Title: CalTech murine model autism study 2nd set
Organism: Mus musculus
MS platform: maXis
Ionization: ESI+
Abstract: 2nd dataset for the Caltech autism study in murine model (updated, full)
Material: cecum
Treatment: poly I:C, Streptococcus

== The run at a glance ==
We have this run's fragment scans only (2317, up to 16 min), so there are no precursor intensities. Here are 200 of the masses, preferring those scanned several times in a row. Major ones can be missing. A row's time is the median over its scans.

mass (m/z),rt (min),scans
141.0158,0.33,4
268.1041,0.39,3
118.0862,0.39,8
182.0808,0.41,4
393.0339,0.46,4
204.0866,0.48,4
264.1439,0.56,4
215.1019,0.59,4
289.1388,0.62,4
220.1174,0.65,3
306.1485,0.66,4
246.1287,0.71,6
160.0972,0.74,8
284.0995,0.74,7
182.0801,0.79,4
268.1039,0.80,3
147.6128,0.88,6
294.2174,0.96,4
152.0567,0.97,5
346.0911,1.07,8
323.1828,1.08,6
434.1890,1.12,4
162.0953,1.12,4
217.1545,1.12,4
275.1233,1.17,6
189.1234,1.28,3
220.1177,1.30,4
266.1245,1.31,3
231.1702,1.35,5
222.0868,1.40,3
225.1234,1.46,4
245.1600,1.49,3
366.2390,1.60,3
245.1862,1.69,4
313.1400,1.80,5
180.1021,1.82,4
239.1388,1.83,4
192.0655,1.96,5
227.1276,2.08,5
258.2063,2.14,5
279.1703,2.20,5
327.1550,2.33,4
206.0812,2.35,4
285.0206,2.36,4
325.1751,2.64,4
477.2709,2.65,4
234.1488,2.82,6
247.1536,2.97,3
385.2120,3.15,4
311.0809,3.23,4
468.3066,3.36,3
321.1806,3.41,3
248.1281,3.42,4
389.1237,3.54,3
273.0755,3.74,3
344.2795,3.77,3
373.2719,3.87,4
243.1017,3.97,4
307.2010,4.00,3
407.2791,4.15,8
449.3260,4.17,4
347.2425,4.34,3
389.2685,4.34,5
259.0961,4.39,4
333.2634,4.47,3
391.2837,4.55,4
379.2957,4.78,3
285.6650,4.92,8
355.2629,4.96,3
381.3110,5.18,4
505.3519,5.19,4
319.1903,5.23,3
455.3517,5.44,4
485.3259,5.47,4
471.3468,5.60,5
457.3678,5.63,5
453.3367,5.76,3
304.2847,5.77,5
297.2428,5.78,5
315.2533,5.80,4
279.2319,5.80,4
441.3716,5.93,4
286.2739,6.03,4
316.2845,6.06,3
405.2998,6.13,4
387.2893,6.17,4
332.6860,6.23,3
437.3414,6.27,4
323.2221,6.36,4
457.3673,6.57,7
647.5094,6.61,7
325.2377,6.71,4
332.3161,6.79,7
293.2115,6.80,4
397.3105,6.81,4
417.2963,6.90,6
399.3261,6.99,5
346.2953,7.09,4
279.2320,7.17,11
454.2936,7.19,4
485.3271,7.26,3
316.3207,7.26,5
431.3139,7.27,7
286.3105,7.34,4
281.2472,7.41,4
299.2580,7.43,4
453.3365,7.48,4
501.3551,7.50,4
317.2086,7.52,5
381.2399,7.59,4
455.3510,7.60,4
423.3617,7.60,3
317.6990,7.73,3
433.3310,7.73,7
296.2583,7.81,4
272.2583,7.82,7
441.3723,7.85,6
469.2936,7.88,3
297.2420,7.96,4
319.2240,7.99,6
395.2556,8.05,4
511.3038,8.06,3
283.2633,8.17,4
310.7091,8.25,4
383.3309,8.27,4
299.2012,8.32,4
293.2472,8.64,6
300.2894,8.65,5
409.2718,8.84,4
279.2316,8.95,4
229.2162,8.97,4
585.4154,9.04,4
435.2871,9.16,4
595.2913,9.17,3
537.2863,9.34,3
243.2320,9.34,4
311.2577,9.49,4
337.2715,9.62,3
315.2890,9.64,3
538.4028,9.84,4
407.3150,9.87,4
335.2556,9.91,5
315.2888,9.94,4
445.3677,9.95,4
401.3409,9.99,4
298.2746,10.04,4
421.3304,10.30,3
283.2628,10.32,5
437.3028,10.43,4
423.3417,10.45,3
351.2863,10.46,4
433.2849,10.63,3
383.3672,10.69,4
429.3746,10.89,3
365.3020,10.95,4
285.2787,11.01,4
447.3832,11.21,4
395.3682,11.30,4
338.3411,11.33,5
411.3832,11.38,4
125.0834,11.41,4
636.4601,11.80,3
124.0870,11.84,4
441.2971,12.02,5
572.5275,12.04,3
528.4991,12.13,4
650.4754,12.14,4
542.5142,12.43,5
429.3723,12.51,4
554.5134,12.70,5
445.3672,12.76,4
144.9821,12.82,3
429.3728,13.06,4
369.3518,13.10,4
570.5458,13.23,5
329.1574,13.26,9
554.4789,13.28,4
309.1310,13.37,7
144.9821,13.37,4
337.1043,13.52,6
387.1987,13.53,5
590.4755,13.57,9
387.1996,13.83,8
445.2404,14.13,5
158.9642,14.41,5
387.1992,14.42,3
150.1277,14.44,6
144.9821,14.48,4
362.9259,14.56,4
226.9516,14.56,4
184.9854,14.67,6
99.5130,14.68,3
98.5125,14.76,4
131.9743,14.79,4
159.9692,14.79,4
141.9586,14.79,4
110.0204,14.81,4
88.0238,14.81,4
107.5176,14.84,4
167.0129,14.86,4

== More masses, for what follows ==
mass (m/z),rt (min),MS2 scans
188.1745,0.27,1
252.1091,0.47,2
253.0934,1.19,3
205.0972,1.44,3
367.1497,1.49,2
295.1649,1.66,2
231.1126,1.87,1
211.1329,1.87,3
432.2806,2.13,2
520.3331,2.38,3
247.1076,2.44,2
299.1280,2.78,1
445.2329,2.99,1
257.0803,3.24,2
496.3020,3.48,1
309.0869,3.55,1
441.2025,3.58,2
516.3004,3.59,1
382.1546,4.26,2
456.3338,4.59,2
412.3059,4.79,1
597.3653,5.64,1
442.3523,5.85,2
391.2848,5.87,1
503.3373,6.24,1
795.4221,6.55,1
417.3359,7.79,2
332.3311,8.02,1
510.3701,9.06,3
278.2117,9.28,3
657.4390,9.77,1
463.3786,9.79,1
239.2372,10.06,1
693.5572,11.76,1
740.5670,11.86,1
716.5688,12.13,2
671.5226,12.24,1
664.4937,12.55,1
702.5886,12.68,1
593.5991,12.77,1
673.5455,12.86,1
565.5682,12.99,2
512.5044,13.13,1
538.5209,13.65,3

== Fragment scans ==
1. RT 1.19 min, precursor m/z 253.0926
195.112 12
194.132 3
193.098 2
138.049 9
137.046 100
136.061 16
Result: [M+H]+ of C10H12N4O4; best candidate, uncertain: Deoxyinosine, O=c1[nH]cnc2c1ncn2C1CC(O)C(CO)O1. Confidence 0.59. Likely class: Purine nucleosides.
Peak assignments: 136.061 C4H10NO4+; 137.046 C5H5N4O+
Chance of each structure for C10H12N4O4 [M+H]+: Deoxyinosine, O=c1[nH]cnc2c1ncn2C1CC(O)C(CO)O1, p=0.59; none of these, p=0.41

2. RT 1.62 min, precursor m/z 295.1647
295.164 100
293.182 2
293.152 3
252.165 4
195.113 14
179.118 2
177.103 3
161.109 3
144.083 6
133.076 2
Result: [M+H]+ of C15H22N2O4; a weak lead is H-Tyr-Leu-OH, CC(C)CC(NC(=O)C(N)Cc1ccc(O)cc1)C(=O)O or something close to it. Confidence 0.66. Likely class: Carboxylic acids and derivatives. A better scan would help confirm this.
Peak assignments: 133.076 C8H9N2+; 177.103 C10H13N2O+; 179.118 C10H15N2O+; 195.113 C10H15N2O2+; 295.164 precursor
Chance of each structure for C15H22N2O4 [M+H]+: H-Tyr-Leu-OH, CC(C)CC(NC(=O)C(N)Cc1ccc(O)cc1)C(=O)O, p=0.11; H-Tyr-Ile-OH, CCC(C)C(NC(=O)C(N)Cc1ccc(O)cc1)C(=O)O, p=0.06; CCCCC(NC(=O)C(N)Cc1ccc(O)cc1)C(=O)O, p=0.06; none of these, p=0.77

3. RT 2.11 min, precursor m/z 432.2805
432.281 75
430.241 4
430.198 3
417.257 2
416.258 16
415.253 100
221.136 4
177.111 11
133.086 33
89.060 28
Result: [M+NH4]+ of C18H38O10, probably Nonaethylene glycol, OCCOCCOCCOCCOCCOCCOCCOCCOCCO. Confidence 0.86. Likely class: Organooxygen compounds.
Peak assignments: 89.060 C4H9O2+; 133.086 C6H13O3+; 177.111 C8H17O4+; 415.253 C18H39O10+; 432.281 precursor
Chance of each structure for C18H38O10 [M+NH4]+: Nonaethylene glycol, OCCOCCOCCOCCOCCOCCOCCOCCOCCO, p=0.86; none of these, p=0.14

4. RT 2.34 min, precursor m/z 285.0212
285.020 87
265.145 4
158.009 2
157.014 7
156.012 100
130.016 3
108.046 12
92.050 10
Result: C10H9ClN4O2S, seen as [M+H]+. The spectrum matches Sulfaclozine, Nc1ccc(S(=O)(=O)Nc2cncc(Cl)n2)cc1 (MSI level 2). The spectrum does not separate it from Sulfachloropyridazine (Nc1ccc(S(=O)(=O)Nc2ccc(Cl)nn2)cc1). Compound class: Benzene and substituted derivatives.
Peak assignments: 92.050 C6H6N+; 130.016 C4H5ClN3+; 156.012 C6H6NO2S+; 285.020 precursor

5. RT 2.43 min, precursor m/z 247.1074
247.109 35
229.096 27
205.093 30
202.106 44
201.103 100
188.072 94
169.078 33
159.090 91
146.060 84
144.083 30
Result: C13H14N2O3, [M+H]+: N-Acetyltryptophan or an isomer (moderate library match). CC(=O)NC(Cc1c[nH]c2ccccc12)C(=O)O. Belongs to Organic acids and derivatives > Carboxylic acids and derivatives.
Peak assignments: 146.060 C9H8NO+; 188.072 C11H10NO2+; 201.103 C12H13N2O+; 229.096 C13H13N2O2+; 247.109 precursor

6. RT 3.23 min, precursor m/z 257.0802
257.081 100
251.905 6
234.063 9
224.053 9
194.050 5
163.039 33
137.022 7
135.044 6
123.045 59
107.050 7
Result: [M+H]+ of C15H12O4; a weak lead is Dihydrodaidzein, O=C1c2ccc(O)cc2OCC1c1ccc(O)cc1 or something close to it. Confidence 0.58.
Peak assignments: 107.050 C7H7O+; 123.045 C7H7O2+; 135.044 C8H7O2+; 137.022 C7H5O3+; 163.039 C9H7O3+; 257.081 precursor
Chance of each structure for C15H12O4 [M+H]+: Dihydrodaidzein, O=C1c2ccc(O)cc2OCC1c1ccc(O)cc1, p=0.43; 6-hydroxy-3-(4-hydroxyphenyl)-2,3-dihydrochromen-4-one, O=C1c2cc(O)ccc2OCC1c1ccc(O)cc1, p=0.04; none of these, p=0.53

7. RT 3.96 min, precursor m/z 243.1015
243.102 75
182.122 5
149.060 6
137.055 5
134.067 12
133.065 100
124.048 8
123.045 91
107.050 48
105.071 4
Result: Putatively Equol (C15H14O3, [M+H]+): Oc1ccc(C2COc3cc(O)ccc3C2)cc1. Belongs to Phenylpropanoids and polyketides > Isoflavonoids.
Peak assignments: 105.071 C8H9+; 107.050 C7H7O+ hydroxybenzyl; 123.045 C7H7O2+; 133.065 C9H9O+; 149.060 C9H9O2+; 243.102 precursor

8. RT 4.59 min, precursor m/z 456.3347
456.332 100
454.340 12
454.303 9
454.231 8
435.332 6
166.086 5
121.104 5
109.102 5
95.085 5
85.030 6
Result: Lipid: CAR 18:2;O2 (C25H45NO6, [M+H]+).
Peak assignments: 95.085 C7H11+; 109.102 C8H13+; 166.086 C9H12NO2+; 456.332 precursor

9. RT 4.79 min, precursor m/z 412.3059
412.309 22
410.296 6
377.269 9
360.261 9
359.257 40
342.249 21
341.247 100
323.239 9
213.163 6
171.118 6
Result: Likely Norcholic acid, CC(CC(=O)O)C1CCC2C3C(O)CC4CC(O)CCC4(C)C3CC(O)C12C or a close isomer (C23H38O5, [M+NH4]+). Confidence 0.83. Likely class: Steroids and steroid derivatives.
Peak assignments: 213.163 C16H21+; 323.239 C23H31O+; 341.247 C23H33O2+; 359.257 C23H35O3+; 377.269 C23H37O4+; 412.309 precursor
Chance of each structure for C23H38O5 [M+NH4]+: Norcholic acid, CC(CC(=O)O)C1CCC2C3C(O)CC4CC(O)CCC4(C)C3CC(O)C12C, p=0.30; Noravicholic acid, CC(CC(=O)O)C1C(O)CC2C3C(O)CC4CC(O)CCC4(C)C3CCC21C, p=0.08; CC(CCC(=O)O)C1CCC2C1C(O)CC1C2C(O)CC2CC(O)CCC21C, p=0.05; CC12CCC(O)CC1CC(O)C1C2CC(O)C2(C)C(CCCC(=O)O)CCC12, p=0.03; CC(CCC(=O)O)C1CCC2C3C(O)CC4CC(O)CCC4C3CC(O)C12C, p=0.03; none of these, p=0.51

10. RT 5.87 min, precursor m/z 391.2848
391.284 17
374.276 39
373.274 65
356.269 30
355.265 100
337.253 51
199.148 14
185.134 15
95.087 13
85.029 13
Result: Formula C24H38O4, ion [M+H]+. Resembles 3a,7k-chenodeoxy-cholic-acid (CC(CCC(=O)O)C1CCC2C3C(=O)CC4CC(O)CCC4(C)C3CCC12C) but not peak for peak; possibly an isomer. Compound class: Steroids and steroid derivatives.
Peak assignments: 199.148 C15H19+; 337.253 C24H33O+; 355.265 C24H35O2+; 373.274 C24H37O3+; 391.284 precursor

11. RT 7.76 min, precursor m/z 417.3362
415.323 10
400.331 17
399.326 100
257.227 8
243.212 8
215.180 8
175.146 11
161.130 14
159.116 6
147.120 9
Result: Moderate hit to 3-hydroxy-5-cholestenoic acid, CC(CCCC(C)C1CCC2C3CC=C4CC(O)CCC4(C)C3CCC12C)C(=O)O; C27H44O3 as [M+H]+. The formula is firmer than the structure. (Lipids and lipid-like molecules > Steroids and steroid derivatives).
Peak assignments: 159.116 C12H15+; 215.180 C16H23+; 243.212 C18H27+; 257.227 C19H29+; 399.326 C27H43O2+

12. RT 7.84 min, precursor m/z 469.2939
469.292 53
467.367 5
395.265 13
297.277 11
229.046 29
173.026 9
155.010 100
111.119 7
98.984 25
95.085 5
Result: Likely the lipid LPG O-16:1 (C22H45O8P, [M+H]+). Confidence 0.88.
Peak assignments: 95.085 C7H11+; 98.984 H4O4P+; 155.010 C3H8O5P+; 229.046 C6H14O7P+; 297.277 C19H37O2+; 469.292 precursor

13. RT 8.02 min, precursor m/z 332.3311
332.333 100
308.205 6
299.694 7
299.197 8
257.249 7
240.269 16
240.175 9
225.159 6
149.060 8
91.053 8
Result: Likely Benzyl-dimethyl-tetradecylammonium, CCCCCCCCCCCCCC[N+](C)(C)Cc1ccccc1 or a close isomer (C23H42N, [M]+).

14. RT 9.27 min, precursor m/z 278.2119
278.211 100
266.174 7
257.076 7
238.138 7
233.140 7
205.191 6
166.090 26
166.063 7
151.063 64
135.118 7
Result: [M+H]+ of C17H27NO2; a weak lead is 2-Ethylhexyl 4-(dimethylamino)benzoate, CCCCC(CC)COC(=O)c1ccc(N(C)C)cc1 or something close to it.

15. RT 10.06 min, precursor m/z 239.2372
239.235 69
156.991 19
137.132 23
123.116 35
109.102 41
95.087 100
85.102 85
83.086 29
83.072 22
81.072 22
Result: [M+H-H2O]+ of C16H32O2; a weak lead is Palmitic acid, CCCCCCCCCCCCCCCC(=O)O or something close to it. Confidence 0.56.
Peak assignments: 83.086 C6H11+; 85.102 C6H13+; 95.087 C7H11+; 109.102 C8H13+; 123.116 C9H15+; 137.132 C10H17+; 239.235 precursor

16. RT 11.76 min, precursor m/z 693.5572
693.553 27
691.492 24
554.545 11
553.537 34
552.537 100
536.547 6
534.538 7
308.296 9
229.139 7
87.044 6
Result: Likely the lipid PE-Cer 35:0;O3 (C37H77N2O7P, [M+H]+). A better scan would help confirm this. Confidence 0.79.
Peak assignments: 87.044 C4H7O2+; 308.296 C20H38NO+; 552.537 C35H70NO3+; 693.553 precursor

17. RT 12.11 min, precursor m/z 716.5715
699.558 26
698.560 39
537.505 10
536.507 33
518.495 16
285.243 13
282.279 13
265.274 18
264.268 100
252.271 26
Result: C40H77NO9, [M+H]+: HexCer 34:1;O3 or an isomer (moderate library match). Sum composition; the individual chains are not resolved. Class: hexosylceramide.
Peak assignments: 264.268 C18H34N+; 282.279 C18H36NO+; 536.507 C34H66NO3+; 698.560 C40H76NO8+

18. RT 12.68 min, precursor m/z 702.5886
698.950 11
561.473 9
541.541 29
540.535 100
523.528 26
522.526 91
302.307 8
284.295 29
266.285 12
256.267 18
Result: Tentatively the lipid HexCer 34:0;O2 (C40H79NO8, [M+H]+). Confidence 0.61.
Peak assignments: 266.285 C18H36N+; 284.295 C18H38NO+; 302.307 C18H40NO2+; 522.526 C34H68NO2+; 540.535 C34H70NO3+; 561.473 C32H65O7+

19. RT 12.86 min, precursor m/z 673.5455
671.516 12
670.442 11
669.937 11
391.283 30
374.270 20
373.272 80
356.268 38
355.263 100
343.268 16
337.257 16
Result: [M+H]+ of C42H72O6; a weak lead is CCCCCCCCC=CCCCCCCCC(=O)OC1CCC2(C)C(C1)CC(O)C1C2CC(O)C2(C)C(C(C)CCC(=O)O)CCC12 or something close to it. A better scan would help confirm this. Confidence 0.59.
Peak assignments: 337.257 C17H37O6+; 355.263 C24H35O2+; 373.272 C24H37O3+; 391.283 C24H39O4+

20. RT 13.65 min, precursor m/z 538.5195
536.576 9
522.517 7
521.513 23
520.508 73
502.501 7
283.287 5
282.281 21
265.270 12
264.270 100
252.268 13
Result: The fragments point to ceramide: Cer 18:1;O2/16:0, C34H67NO3, [M+H]+.
Peak assignments: 252.268 C17H34N+; 264.270 C18H34N+; 282.281 C18H36NO+; 502.501 C34H64NO+; 520.508 C34H66NO2+

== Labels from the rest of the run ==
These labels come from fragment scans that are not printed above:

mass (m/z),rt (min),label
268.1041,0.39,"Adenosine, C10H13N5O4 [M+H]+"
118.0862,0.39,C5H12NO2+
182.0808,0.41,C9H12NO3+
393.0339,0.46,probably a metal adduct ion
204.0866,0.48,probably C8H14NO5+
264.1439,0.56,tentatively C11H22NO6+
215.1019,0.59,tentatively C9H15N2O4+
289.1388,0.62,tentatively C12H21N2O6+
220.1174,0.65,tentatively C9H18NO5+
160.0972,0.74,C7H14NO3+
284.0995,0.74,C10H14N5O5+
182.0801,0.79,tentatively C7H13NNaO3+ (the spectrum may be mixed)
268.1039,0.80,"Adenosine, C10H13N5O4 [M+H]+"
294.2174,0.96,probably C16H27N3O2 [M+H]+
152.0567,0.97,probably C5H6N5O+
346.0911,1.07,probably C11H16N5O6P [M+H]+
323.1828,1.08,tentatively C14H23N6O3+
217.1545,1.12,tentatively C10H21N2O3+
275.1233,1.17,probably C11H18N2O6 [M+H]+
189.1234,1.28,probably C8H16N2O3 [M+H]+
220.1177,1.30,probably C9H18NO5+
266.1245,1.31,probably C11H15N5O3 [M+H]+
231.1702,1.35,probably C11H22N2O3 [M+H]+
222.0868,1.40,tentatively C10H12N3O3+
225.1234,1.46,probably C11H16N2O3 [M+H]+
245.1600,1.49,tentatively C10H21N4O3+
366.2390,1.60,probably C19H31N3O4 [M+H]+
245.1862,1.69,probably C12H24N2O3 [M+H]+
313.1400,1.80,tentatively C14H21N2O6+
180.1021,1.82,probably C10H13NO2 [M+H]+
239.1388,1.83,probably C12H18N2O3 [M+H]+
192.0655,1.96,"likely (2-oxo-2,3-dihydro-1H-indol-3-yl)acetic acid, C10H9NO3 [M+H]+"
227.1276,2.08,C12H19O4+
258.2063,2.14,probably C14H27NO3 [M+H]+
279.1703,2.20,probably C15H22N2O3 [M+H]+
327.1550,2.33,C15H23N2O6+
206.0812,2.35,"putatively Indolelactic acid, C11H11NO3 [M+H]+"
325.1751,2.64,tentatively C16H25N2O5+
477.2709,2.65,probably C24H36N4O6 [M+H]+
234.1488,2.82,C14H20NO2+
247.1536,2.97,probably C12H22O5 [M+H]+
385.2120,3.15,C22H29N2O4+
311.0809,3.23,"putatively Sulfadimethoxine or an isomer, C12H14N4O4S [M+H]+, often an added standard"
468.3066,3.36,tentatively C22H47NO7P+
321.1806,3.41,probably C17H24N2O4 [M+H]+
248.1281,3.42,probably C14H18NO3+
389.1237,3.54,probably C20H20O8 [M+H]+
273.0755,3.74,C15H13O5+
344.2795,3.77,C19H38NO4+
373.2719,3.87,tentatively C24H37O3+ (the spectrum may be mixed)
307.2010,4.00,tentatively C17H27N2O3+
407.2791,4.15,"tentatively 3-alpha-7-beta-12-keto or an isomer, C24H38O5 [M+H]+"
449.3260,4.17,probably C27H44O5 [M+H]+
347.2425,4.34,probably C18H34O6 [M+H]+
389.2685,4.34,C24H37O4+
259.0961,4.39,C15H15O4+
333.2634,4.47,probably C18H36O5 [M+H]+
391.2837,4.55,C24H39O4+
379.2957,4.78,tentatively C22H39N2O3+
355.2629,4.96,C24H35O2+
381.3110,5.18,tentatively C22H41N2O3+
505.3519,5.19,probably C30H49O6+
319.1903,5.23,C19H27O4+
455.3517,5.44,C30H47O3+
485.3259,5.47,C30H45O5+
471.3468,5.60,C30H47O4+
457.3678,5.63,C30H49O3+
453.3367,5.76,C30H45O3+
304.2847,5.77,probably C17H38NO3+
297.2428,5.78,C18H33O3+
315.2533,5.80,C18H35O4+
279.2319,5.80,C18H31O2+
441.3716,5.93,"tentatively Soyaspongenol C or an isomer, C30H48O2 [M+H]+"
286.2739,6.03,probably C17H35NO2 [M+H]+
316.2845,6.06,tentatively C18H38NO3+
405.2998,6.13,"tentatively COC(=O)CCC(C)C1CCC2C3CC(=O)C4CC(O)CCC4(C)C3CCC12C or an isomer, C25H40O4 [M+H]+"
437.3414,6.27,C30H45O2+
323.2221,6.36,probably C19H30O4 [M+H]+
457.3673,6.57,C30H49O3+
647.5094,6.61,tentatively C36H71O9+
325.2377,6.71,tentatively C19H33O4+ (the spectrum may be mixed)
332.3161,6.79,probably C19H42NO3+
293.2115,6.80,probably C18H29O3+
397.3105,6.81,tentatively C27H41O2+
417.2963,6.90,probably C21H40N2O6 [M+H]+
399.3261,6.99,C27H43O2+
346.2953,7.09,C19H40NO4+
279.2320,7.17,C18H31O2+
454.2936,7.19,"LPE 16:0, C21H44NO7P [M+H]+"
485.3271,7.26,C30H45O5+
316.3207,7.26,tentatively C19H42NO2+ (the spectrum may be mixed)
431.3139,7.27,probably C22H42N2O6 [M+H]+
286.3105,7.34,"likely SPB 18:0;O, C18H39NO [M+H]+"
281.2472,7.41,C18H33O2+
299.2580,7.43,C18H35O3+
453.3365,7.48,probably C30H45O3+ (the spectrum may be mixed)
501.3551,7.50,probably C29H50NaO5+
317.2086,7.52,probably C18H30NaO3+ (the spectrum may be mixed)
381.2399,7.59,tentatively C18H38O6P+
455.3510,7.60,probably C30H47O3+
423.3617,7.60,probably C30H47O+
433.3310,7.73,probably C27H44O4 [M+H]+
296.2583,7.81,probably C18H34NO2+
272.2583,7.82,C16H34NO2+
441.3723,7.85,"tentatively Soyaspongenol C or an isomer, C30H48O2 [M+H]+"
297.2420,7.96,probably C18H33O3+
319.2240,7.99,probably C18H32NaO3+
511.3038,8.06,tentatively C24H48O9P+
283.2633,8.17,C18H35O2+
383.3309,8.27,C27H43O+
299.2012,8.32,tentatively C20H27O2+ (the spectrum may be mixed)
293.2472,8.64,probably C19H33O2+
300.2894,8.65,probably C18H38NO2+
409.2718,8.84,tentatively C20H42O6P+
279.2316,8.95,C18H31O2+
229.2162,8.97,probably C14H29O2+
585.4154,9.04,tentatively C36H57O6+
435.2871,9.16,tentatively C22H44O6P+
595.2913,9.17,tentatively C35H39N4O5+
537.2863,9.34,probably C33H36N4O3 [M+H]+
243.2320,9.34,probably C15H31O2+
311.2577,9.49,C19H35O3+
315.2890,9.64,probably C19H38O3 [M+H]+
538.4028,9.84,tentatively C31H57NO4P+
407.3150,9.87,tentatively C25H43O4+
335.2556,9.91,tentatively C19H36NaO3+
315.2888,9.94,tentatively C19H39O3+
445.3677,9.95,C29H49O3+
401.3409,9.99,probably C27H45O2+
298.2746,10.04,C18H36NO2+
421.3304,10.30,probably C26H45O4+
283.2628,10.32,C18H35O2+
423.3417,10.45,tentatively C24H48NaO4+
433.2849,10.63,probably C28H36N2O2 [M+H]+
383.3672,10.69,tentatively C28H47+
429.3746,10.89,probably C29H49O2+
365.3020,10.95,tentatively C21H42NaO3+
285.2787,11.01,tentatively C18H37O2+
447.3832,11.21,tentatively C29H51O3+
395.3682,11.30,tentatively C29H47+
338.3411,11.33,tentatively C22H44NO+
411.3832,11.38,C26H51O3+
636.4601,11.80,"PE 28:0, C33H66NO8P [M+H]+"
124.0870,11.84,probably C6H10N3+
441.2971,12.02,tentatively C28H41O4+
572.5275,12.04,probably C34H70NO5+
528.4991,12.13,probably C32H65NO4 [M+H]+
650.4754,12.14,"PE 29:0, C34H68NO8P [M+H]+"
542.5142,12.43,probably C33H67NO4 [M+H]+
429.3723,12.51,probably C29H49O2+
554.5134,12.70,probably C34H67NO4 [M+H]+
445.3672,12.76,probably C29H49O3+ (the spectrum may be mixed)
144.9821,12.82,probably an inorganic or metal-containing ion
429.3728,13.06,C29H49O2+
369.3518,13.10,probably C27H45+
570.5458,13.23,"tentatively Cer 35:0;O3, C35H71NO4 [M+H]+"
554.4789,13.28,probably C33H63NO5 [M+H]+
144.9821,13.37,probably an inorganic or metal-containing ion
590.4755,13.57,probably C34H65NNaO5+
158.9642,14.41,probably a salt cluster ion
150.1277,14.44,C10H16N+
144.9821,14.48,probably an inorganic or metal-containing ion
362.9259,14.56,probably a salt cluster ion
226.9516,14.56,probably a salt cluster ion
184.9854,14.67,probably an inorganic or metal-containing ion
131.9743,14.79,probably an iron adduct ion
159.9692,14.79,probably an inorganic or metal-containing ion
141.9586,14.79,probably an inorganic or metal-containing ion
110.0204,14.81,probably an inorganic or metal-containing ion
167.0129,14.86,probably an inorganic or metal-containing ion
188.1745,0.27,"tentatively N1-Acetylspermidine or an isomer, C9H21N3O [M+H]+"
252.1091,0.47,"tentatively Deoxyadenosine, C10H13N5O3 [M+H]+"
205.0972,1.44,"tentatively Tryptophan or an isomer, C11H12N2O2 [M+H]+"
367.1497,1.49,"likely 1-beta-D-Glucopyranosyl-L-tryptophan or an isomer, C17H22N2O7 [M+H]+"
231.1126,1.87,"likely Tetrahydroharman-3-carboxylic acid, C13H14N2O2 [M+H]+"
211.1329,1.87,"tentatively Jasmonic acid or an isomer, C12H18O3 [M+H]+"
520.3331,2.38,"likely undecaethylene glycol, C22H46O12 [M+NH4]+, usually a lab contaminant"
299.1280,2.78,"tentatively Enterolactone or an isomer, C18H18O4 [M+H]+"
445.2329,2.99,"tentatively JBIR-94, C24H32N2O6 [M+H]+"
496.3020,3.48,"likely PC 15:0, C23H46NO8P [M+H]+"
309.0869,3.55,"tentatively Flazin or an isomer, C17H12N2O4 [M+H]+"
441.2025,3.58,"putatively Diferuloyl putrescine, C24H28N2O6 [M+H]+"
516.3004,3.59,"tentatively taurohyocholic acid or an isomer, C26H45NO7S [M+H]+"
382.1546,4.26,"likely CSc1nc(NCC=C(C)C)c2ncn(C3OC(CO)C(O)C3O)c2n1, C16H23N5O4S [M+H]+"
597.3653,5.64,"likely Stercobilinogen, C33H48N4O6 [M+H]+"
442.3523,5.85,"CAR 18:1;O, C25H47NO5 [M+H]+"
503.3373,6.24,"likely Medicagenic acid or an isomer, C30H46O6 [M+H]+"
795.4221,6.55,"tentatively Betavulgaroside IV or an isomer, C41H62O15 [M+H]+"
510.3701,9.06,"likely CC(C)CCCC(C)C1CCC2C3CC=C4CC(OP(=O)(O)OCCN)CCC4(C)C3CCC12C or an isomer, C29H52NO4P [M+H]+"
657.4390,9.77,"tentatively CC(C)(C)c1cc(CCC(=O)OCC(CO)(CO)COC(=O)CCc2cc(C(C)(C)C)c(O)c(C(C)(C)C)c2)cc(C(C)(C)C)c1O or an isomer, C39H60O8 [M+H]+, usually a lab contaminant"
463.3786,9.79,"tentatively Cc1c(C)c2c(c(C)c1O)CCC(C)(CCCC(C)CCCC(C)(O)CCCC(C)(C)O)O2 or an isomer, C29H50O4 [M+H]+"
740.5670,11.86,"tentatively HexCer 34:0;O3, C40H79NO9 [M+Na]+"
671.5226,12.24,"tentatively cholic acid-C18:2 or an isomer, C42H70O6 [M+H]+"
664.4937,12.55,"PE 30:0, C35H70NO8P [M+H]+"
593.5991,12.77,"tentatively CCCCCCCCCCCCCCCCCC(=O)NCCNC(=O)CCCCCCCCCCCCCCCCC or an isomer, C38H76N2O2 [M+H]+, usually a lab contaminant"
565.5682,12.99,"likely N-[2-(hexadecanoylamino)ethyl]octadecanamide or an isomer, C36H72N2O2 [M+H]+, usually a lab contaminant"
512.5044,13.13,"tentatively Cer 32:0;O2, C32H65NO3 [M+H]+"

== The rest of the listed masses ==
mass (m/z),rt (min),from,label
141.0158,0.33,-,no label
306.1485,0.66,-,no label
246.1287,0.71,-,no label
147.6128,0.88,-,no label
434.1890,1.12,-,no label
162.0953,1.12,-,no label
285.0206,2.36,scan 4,"putatively Sulfaclozine or an isomer, C10H9ClN4O2S [M+H]+, often an added standard"
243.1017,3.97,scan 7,"putatively Equol, C15H14O3 [M+H]+"
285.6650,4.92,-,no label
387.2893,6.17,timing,probably [M+H-H2O]+ of the molecule that gives 405.2998 (C25H40O4)
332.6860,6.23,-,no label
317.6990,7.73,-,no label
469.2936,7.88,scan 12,"likely LPG O-16:1, C22H45O8P [M+H]+"
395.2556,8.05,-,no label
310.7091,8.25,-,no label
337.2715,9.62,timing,probably [M+Na]+ of the molecule that gives 315.2890 (C19H38O3)
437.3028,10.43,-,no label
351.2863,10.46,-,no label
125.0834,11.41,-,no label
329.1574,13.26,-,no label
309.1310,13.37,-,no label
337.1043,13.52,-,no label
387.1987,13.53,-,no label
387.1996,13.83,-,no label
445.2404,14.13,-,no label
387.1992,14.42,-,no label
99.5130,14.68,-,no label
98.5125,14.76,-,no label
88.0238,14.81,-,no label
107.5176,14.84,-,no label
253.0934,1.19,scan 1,"tentatively Deoxyinosine, C10H12N4O4 [M+H]+"
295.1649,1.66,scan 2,"tentatively H-Tyr-Leu-OH or an isomer, C15H22N2O4 [M+H]+"
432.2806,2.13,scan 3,"likely Nonaethylene glycol, C18H38O10 [M+NH4]+, usually a lab contaminant"
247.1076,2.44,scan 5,"tentatively N-Acetyltryptophan or an isomer, C13H14N2O3 [M+H]+"
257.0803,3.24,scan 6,"tentatively Dihydrodaidzein or an isomer, C15H12O4 [M+H]+"
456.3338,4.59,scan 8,"CAR 18:2;O2, C25H45NO6 [M+H]+"
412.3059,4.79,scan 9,"likely Norcholic acid or an isomer, C23H38O5 [M+NH4]+"
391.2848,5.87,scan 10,"tentatively 3a,7k-chenodeoxy-cholic-acid or an isomer, C24H38O4 [M+H]+"
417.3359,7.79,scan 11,"tentatively 3-hydroxy-5-cholestenoic acid or an isomer, C27H44O3 [M+H]+"
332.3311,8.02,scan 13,"likely Benzyl-dimethyl-tetradecylammonium or an isomer, C23H42N [M]+, usually a lab contaminant"
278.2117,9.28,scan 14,"tentatively 2-Ethylhexyl 4-(dimethylamino)benzoate or an isomer, C17H27NO2 [M+H]+"
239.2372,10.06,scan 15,"tentatively Palmitic acid or an isomer, C16H32O2 [M+H-H2O]+"
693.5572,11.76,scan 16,"likely PE-Cer 35:0;O3, C37H77N2O7P [M+H]+"
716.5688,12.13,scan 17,"tentatively HexCer 34:1;O3 or an isomer, C40H77NO9 [M+H]+"
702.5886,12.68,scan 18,"tentatively HexCer 34:0;O2, C40H79NO8 [M+H]+"
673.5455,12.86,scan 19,"tentatively CCCCCCCCC=CCCCCCCCC(=O)OC1CCC2(C)C(C1)CC(O)C1C2CC(O)C2(C)C(C(C)CCC(=O)O)CCC12 or an isomer, C42H72O6 [M+H]+"
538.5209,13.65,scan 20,"Cer 18:1;O2/16:0, C34H67NO3 [M+H]+"

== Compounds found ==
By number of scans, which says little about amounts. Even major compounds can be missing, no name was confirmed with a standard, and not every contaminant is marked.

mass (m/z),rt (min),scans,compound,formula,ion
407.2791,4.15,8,tentatively 3-alpha-7-beta-12-keto or an isomer,C24H38O5,[M+H]+
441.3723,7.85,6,tentatively Soyaspongenol C or an isomer,C30H48O2,[M+H]+
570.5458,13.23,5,tentatively Cer 35:0;O3,C35H71NO4,[M+H]+
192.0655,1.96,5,"likely (2-oxo-2,3-dihydro-1H-indol-3-yl)acetic acid",C10H9NO3,[M+H]+
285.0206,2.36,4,"putatively Sulfaclozine or an isomer, often an added standard",C10H9ClN4O2S,[M+H]+
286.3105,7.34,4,likely SPB 18:0;O,C18H39NO,[M+H]+
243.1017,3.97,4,putatively Equol,C15H14O3,[M+H]+
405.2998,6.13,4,tentatively COC(=O)CCC(C)C1CCC2C3CC(=O)C4CC(O)CCC4(C)C3CCC12C or an isomer,C25H40O4,[M+H]+
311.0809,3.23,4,"putatively Sulfadimethoxine or an isomer, often an added standard",C12H14N4O4S,[M+H]+
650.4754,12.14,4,PE 29:0,C34H68NO8P,[M+H]+
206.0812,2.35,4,putatively Indolelactic acid,C11H11NO3,[M+H]+
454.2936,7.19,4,LPE 16:0,C21H44NO7P,[M+H]+
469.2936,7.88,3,likely LPG O-16:1,C22H45O8P,[M+H]+
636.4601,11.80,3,PE 28:0,C33H66NO8P,[M+H]+
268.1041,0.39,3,Adenosine,C10H13N5O4,[M+H]+
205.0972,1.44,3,tentatively Tryptophan or an isomer,C11H12N2O2,[M+H]+
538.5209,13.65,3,Cer 18:1;O2/16:0,C34H67NO3,[M+H]+
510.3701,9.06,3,likely CC(C)CCCC(C)C1CCC2C3CC=C4CC(OP(=O)(O)OCCN)CCC4(C)C3CCC12C or an isomer,C29H52NO4P,[M+H]+
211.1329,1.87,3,tentatively Jasmonic acid or an isomer,C12H18O3,[M+H]+
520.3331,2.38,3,"likely undecaethylene glycol, usually a lab contaminant",C22H46O12,[M+NH4]+
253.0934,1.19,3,tentatively Deoxyinosine,C10H12N4O4,[M+H]+
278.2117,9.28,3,tentatively 2-Ethylhexyl 4-(dimethylamino)benzoate or an isomer,C17H27NO2,[M+H]+
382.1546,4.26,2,likely CSc1nc(NCC=C(C)C)c2ncn(C3OC(CO)C(O)C3O)c2n1,C16H23N5O4S,[M+H]+
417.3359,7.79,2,tentatively 3-hydroxy-5-cholestenoic acid or an isomer,C27H44O3,[M+H]+
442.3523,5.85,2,CAR 18:1;O,C25H47NO5,[M+H]+
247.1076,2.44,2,tentatively N-Acetyltryptophan or an isomer,C13H14N2O3,[M+H]+
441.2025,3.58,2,putatively Diferuloyl putrescine,C24H28N2O6,[M+H]+
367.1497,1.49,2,likely 1-beta-D-Glucopyranosyl-L-tryptophan or an isomer,C17H22N2O7,[M+H]+
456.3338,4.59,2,CAR 18:2;O2,C25H45NO6,[M+H]+
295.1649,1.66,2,tentatively H-Tyr-Leu-OH or an isomer,C15H22N2O4,[M+H]+
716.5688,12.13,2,tentatively HexCer 34:1;O3 or an isomer,C40H77NO9,[M+H]+
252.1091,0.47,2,tentatively Deoxyadenosine,C10H13N5O3,[M+H]+
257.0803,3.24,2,tentatively Dihydrodaidzein or an isomer,C15H12O4,[M+H]+
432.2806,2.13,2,"likely Nonaethylene glycol, usually a lab contaminant",C18H38O10,[M+NH4]+
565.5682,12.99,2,"likely N-[2-(hexadecanoylamino)ethyl]octadecanamide or an isomer, usually a lab contaminant",C36H72N2O2,[M+H]+
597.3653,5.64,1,likely Stercobilinogen,C33H48N4O6,[M+H]+
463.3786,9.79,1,tentatively Cc1c(C)c2c(c(C)c1O)CCC(C)(CCCC(C)CCCC(C)(O)CCCC(C)(C)O)O2 or an isomer,C29H50O4,[M+H]+
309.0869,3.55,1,tentatively Flazin or an isomer,C17H12N2O4,[M+H]+
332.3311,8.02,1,"likely Benzyl-dimethyl-tetradecylammonium or an isomer, usually a lab contaminant",C23H42N,[M]+
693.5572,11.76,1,likely PE-Cer 35:0;O3,C37H77N2O7P,[M+H]+
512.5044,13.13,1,tentatively Cer 32:0;O2,C32H65NO3,[M+H]+
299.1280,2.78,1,tentatively Enterolactone or an isomer,C18H18O4,[M+H]+
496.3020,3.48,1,likely PC 15:0,C23H46NO8P,[M+H]+
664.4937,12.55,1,PE 30:0,C35H70NO8P,[M+H]+
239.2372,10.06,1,tentatively Palmitic acid or an isomer,C16H32O2,[M+H-H2O]+
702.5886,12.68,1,tentatively HexCer 34:0;O2,C40H79NO8,[M+H]+
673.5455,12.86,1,tentatively CCCCCCCCC=CCCCCCCCC(=O)OC1CCC2(C)C(C1)CC(O)C1C2CC(O)C2(C)C(C(C)CCC(=O)O)CCC12 or an isomer,C42H72O6,[M+H]+
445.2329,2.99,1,tentatively JBIR-94,C24H32N2O6,[M+H]+
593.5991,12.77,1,"tentatively CCCCCCCCCCCCCCCCCC(=O)NCCNC(=O)CCCCCCCCCCCCCCCCC or an isomer, usually a lab contaminant",C38H76N2O2,[M+H]+
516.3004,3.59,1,tentatively taurohyocholic acid or an isomer,C26H45NO7S,[M+H]+
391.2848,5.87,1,"tentatively 3a,7k-chenodeoxy-cholic-acid or an isomer",C24H38O4,[M+H]+
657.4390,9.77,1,"tentatively CC(C)(C)c1cc(CCC(=O)OCC(CO)(CO)COC(=O)CCc2cc(C(C)(C)C)c(O)c(C(C)(C)C)c2)cc(C(C)(C)C)c1O or an isomer, usually a lab contaminant",C39H60O8,[M+H]+
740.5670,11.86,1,tentatively HexCer 34:0;O3,C40H79NO9,[M+Na]+
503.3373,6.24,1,likely Medicagenic acid or an isomer,C30H46O6,[M+H]+
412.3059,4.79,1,likely Norcholic acid or an isomer,C23H38O5,[M+NH4]+
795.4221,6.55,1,tentatively Betavulgaroside IV or an isomer,C41H62O15,[M+H]+
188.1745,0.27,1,tentatively N1-Acetylspermidine or an isomer,C9H21N3O,[M+H]+
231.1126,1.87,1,likely Tetrahydroharman-3-carboxylic acid,C13H14N2O2,[M+H]+
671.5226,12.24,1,tentatively cholic acid-C18:2 or an isomer,C42H70O6,[M+H]+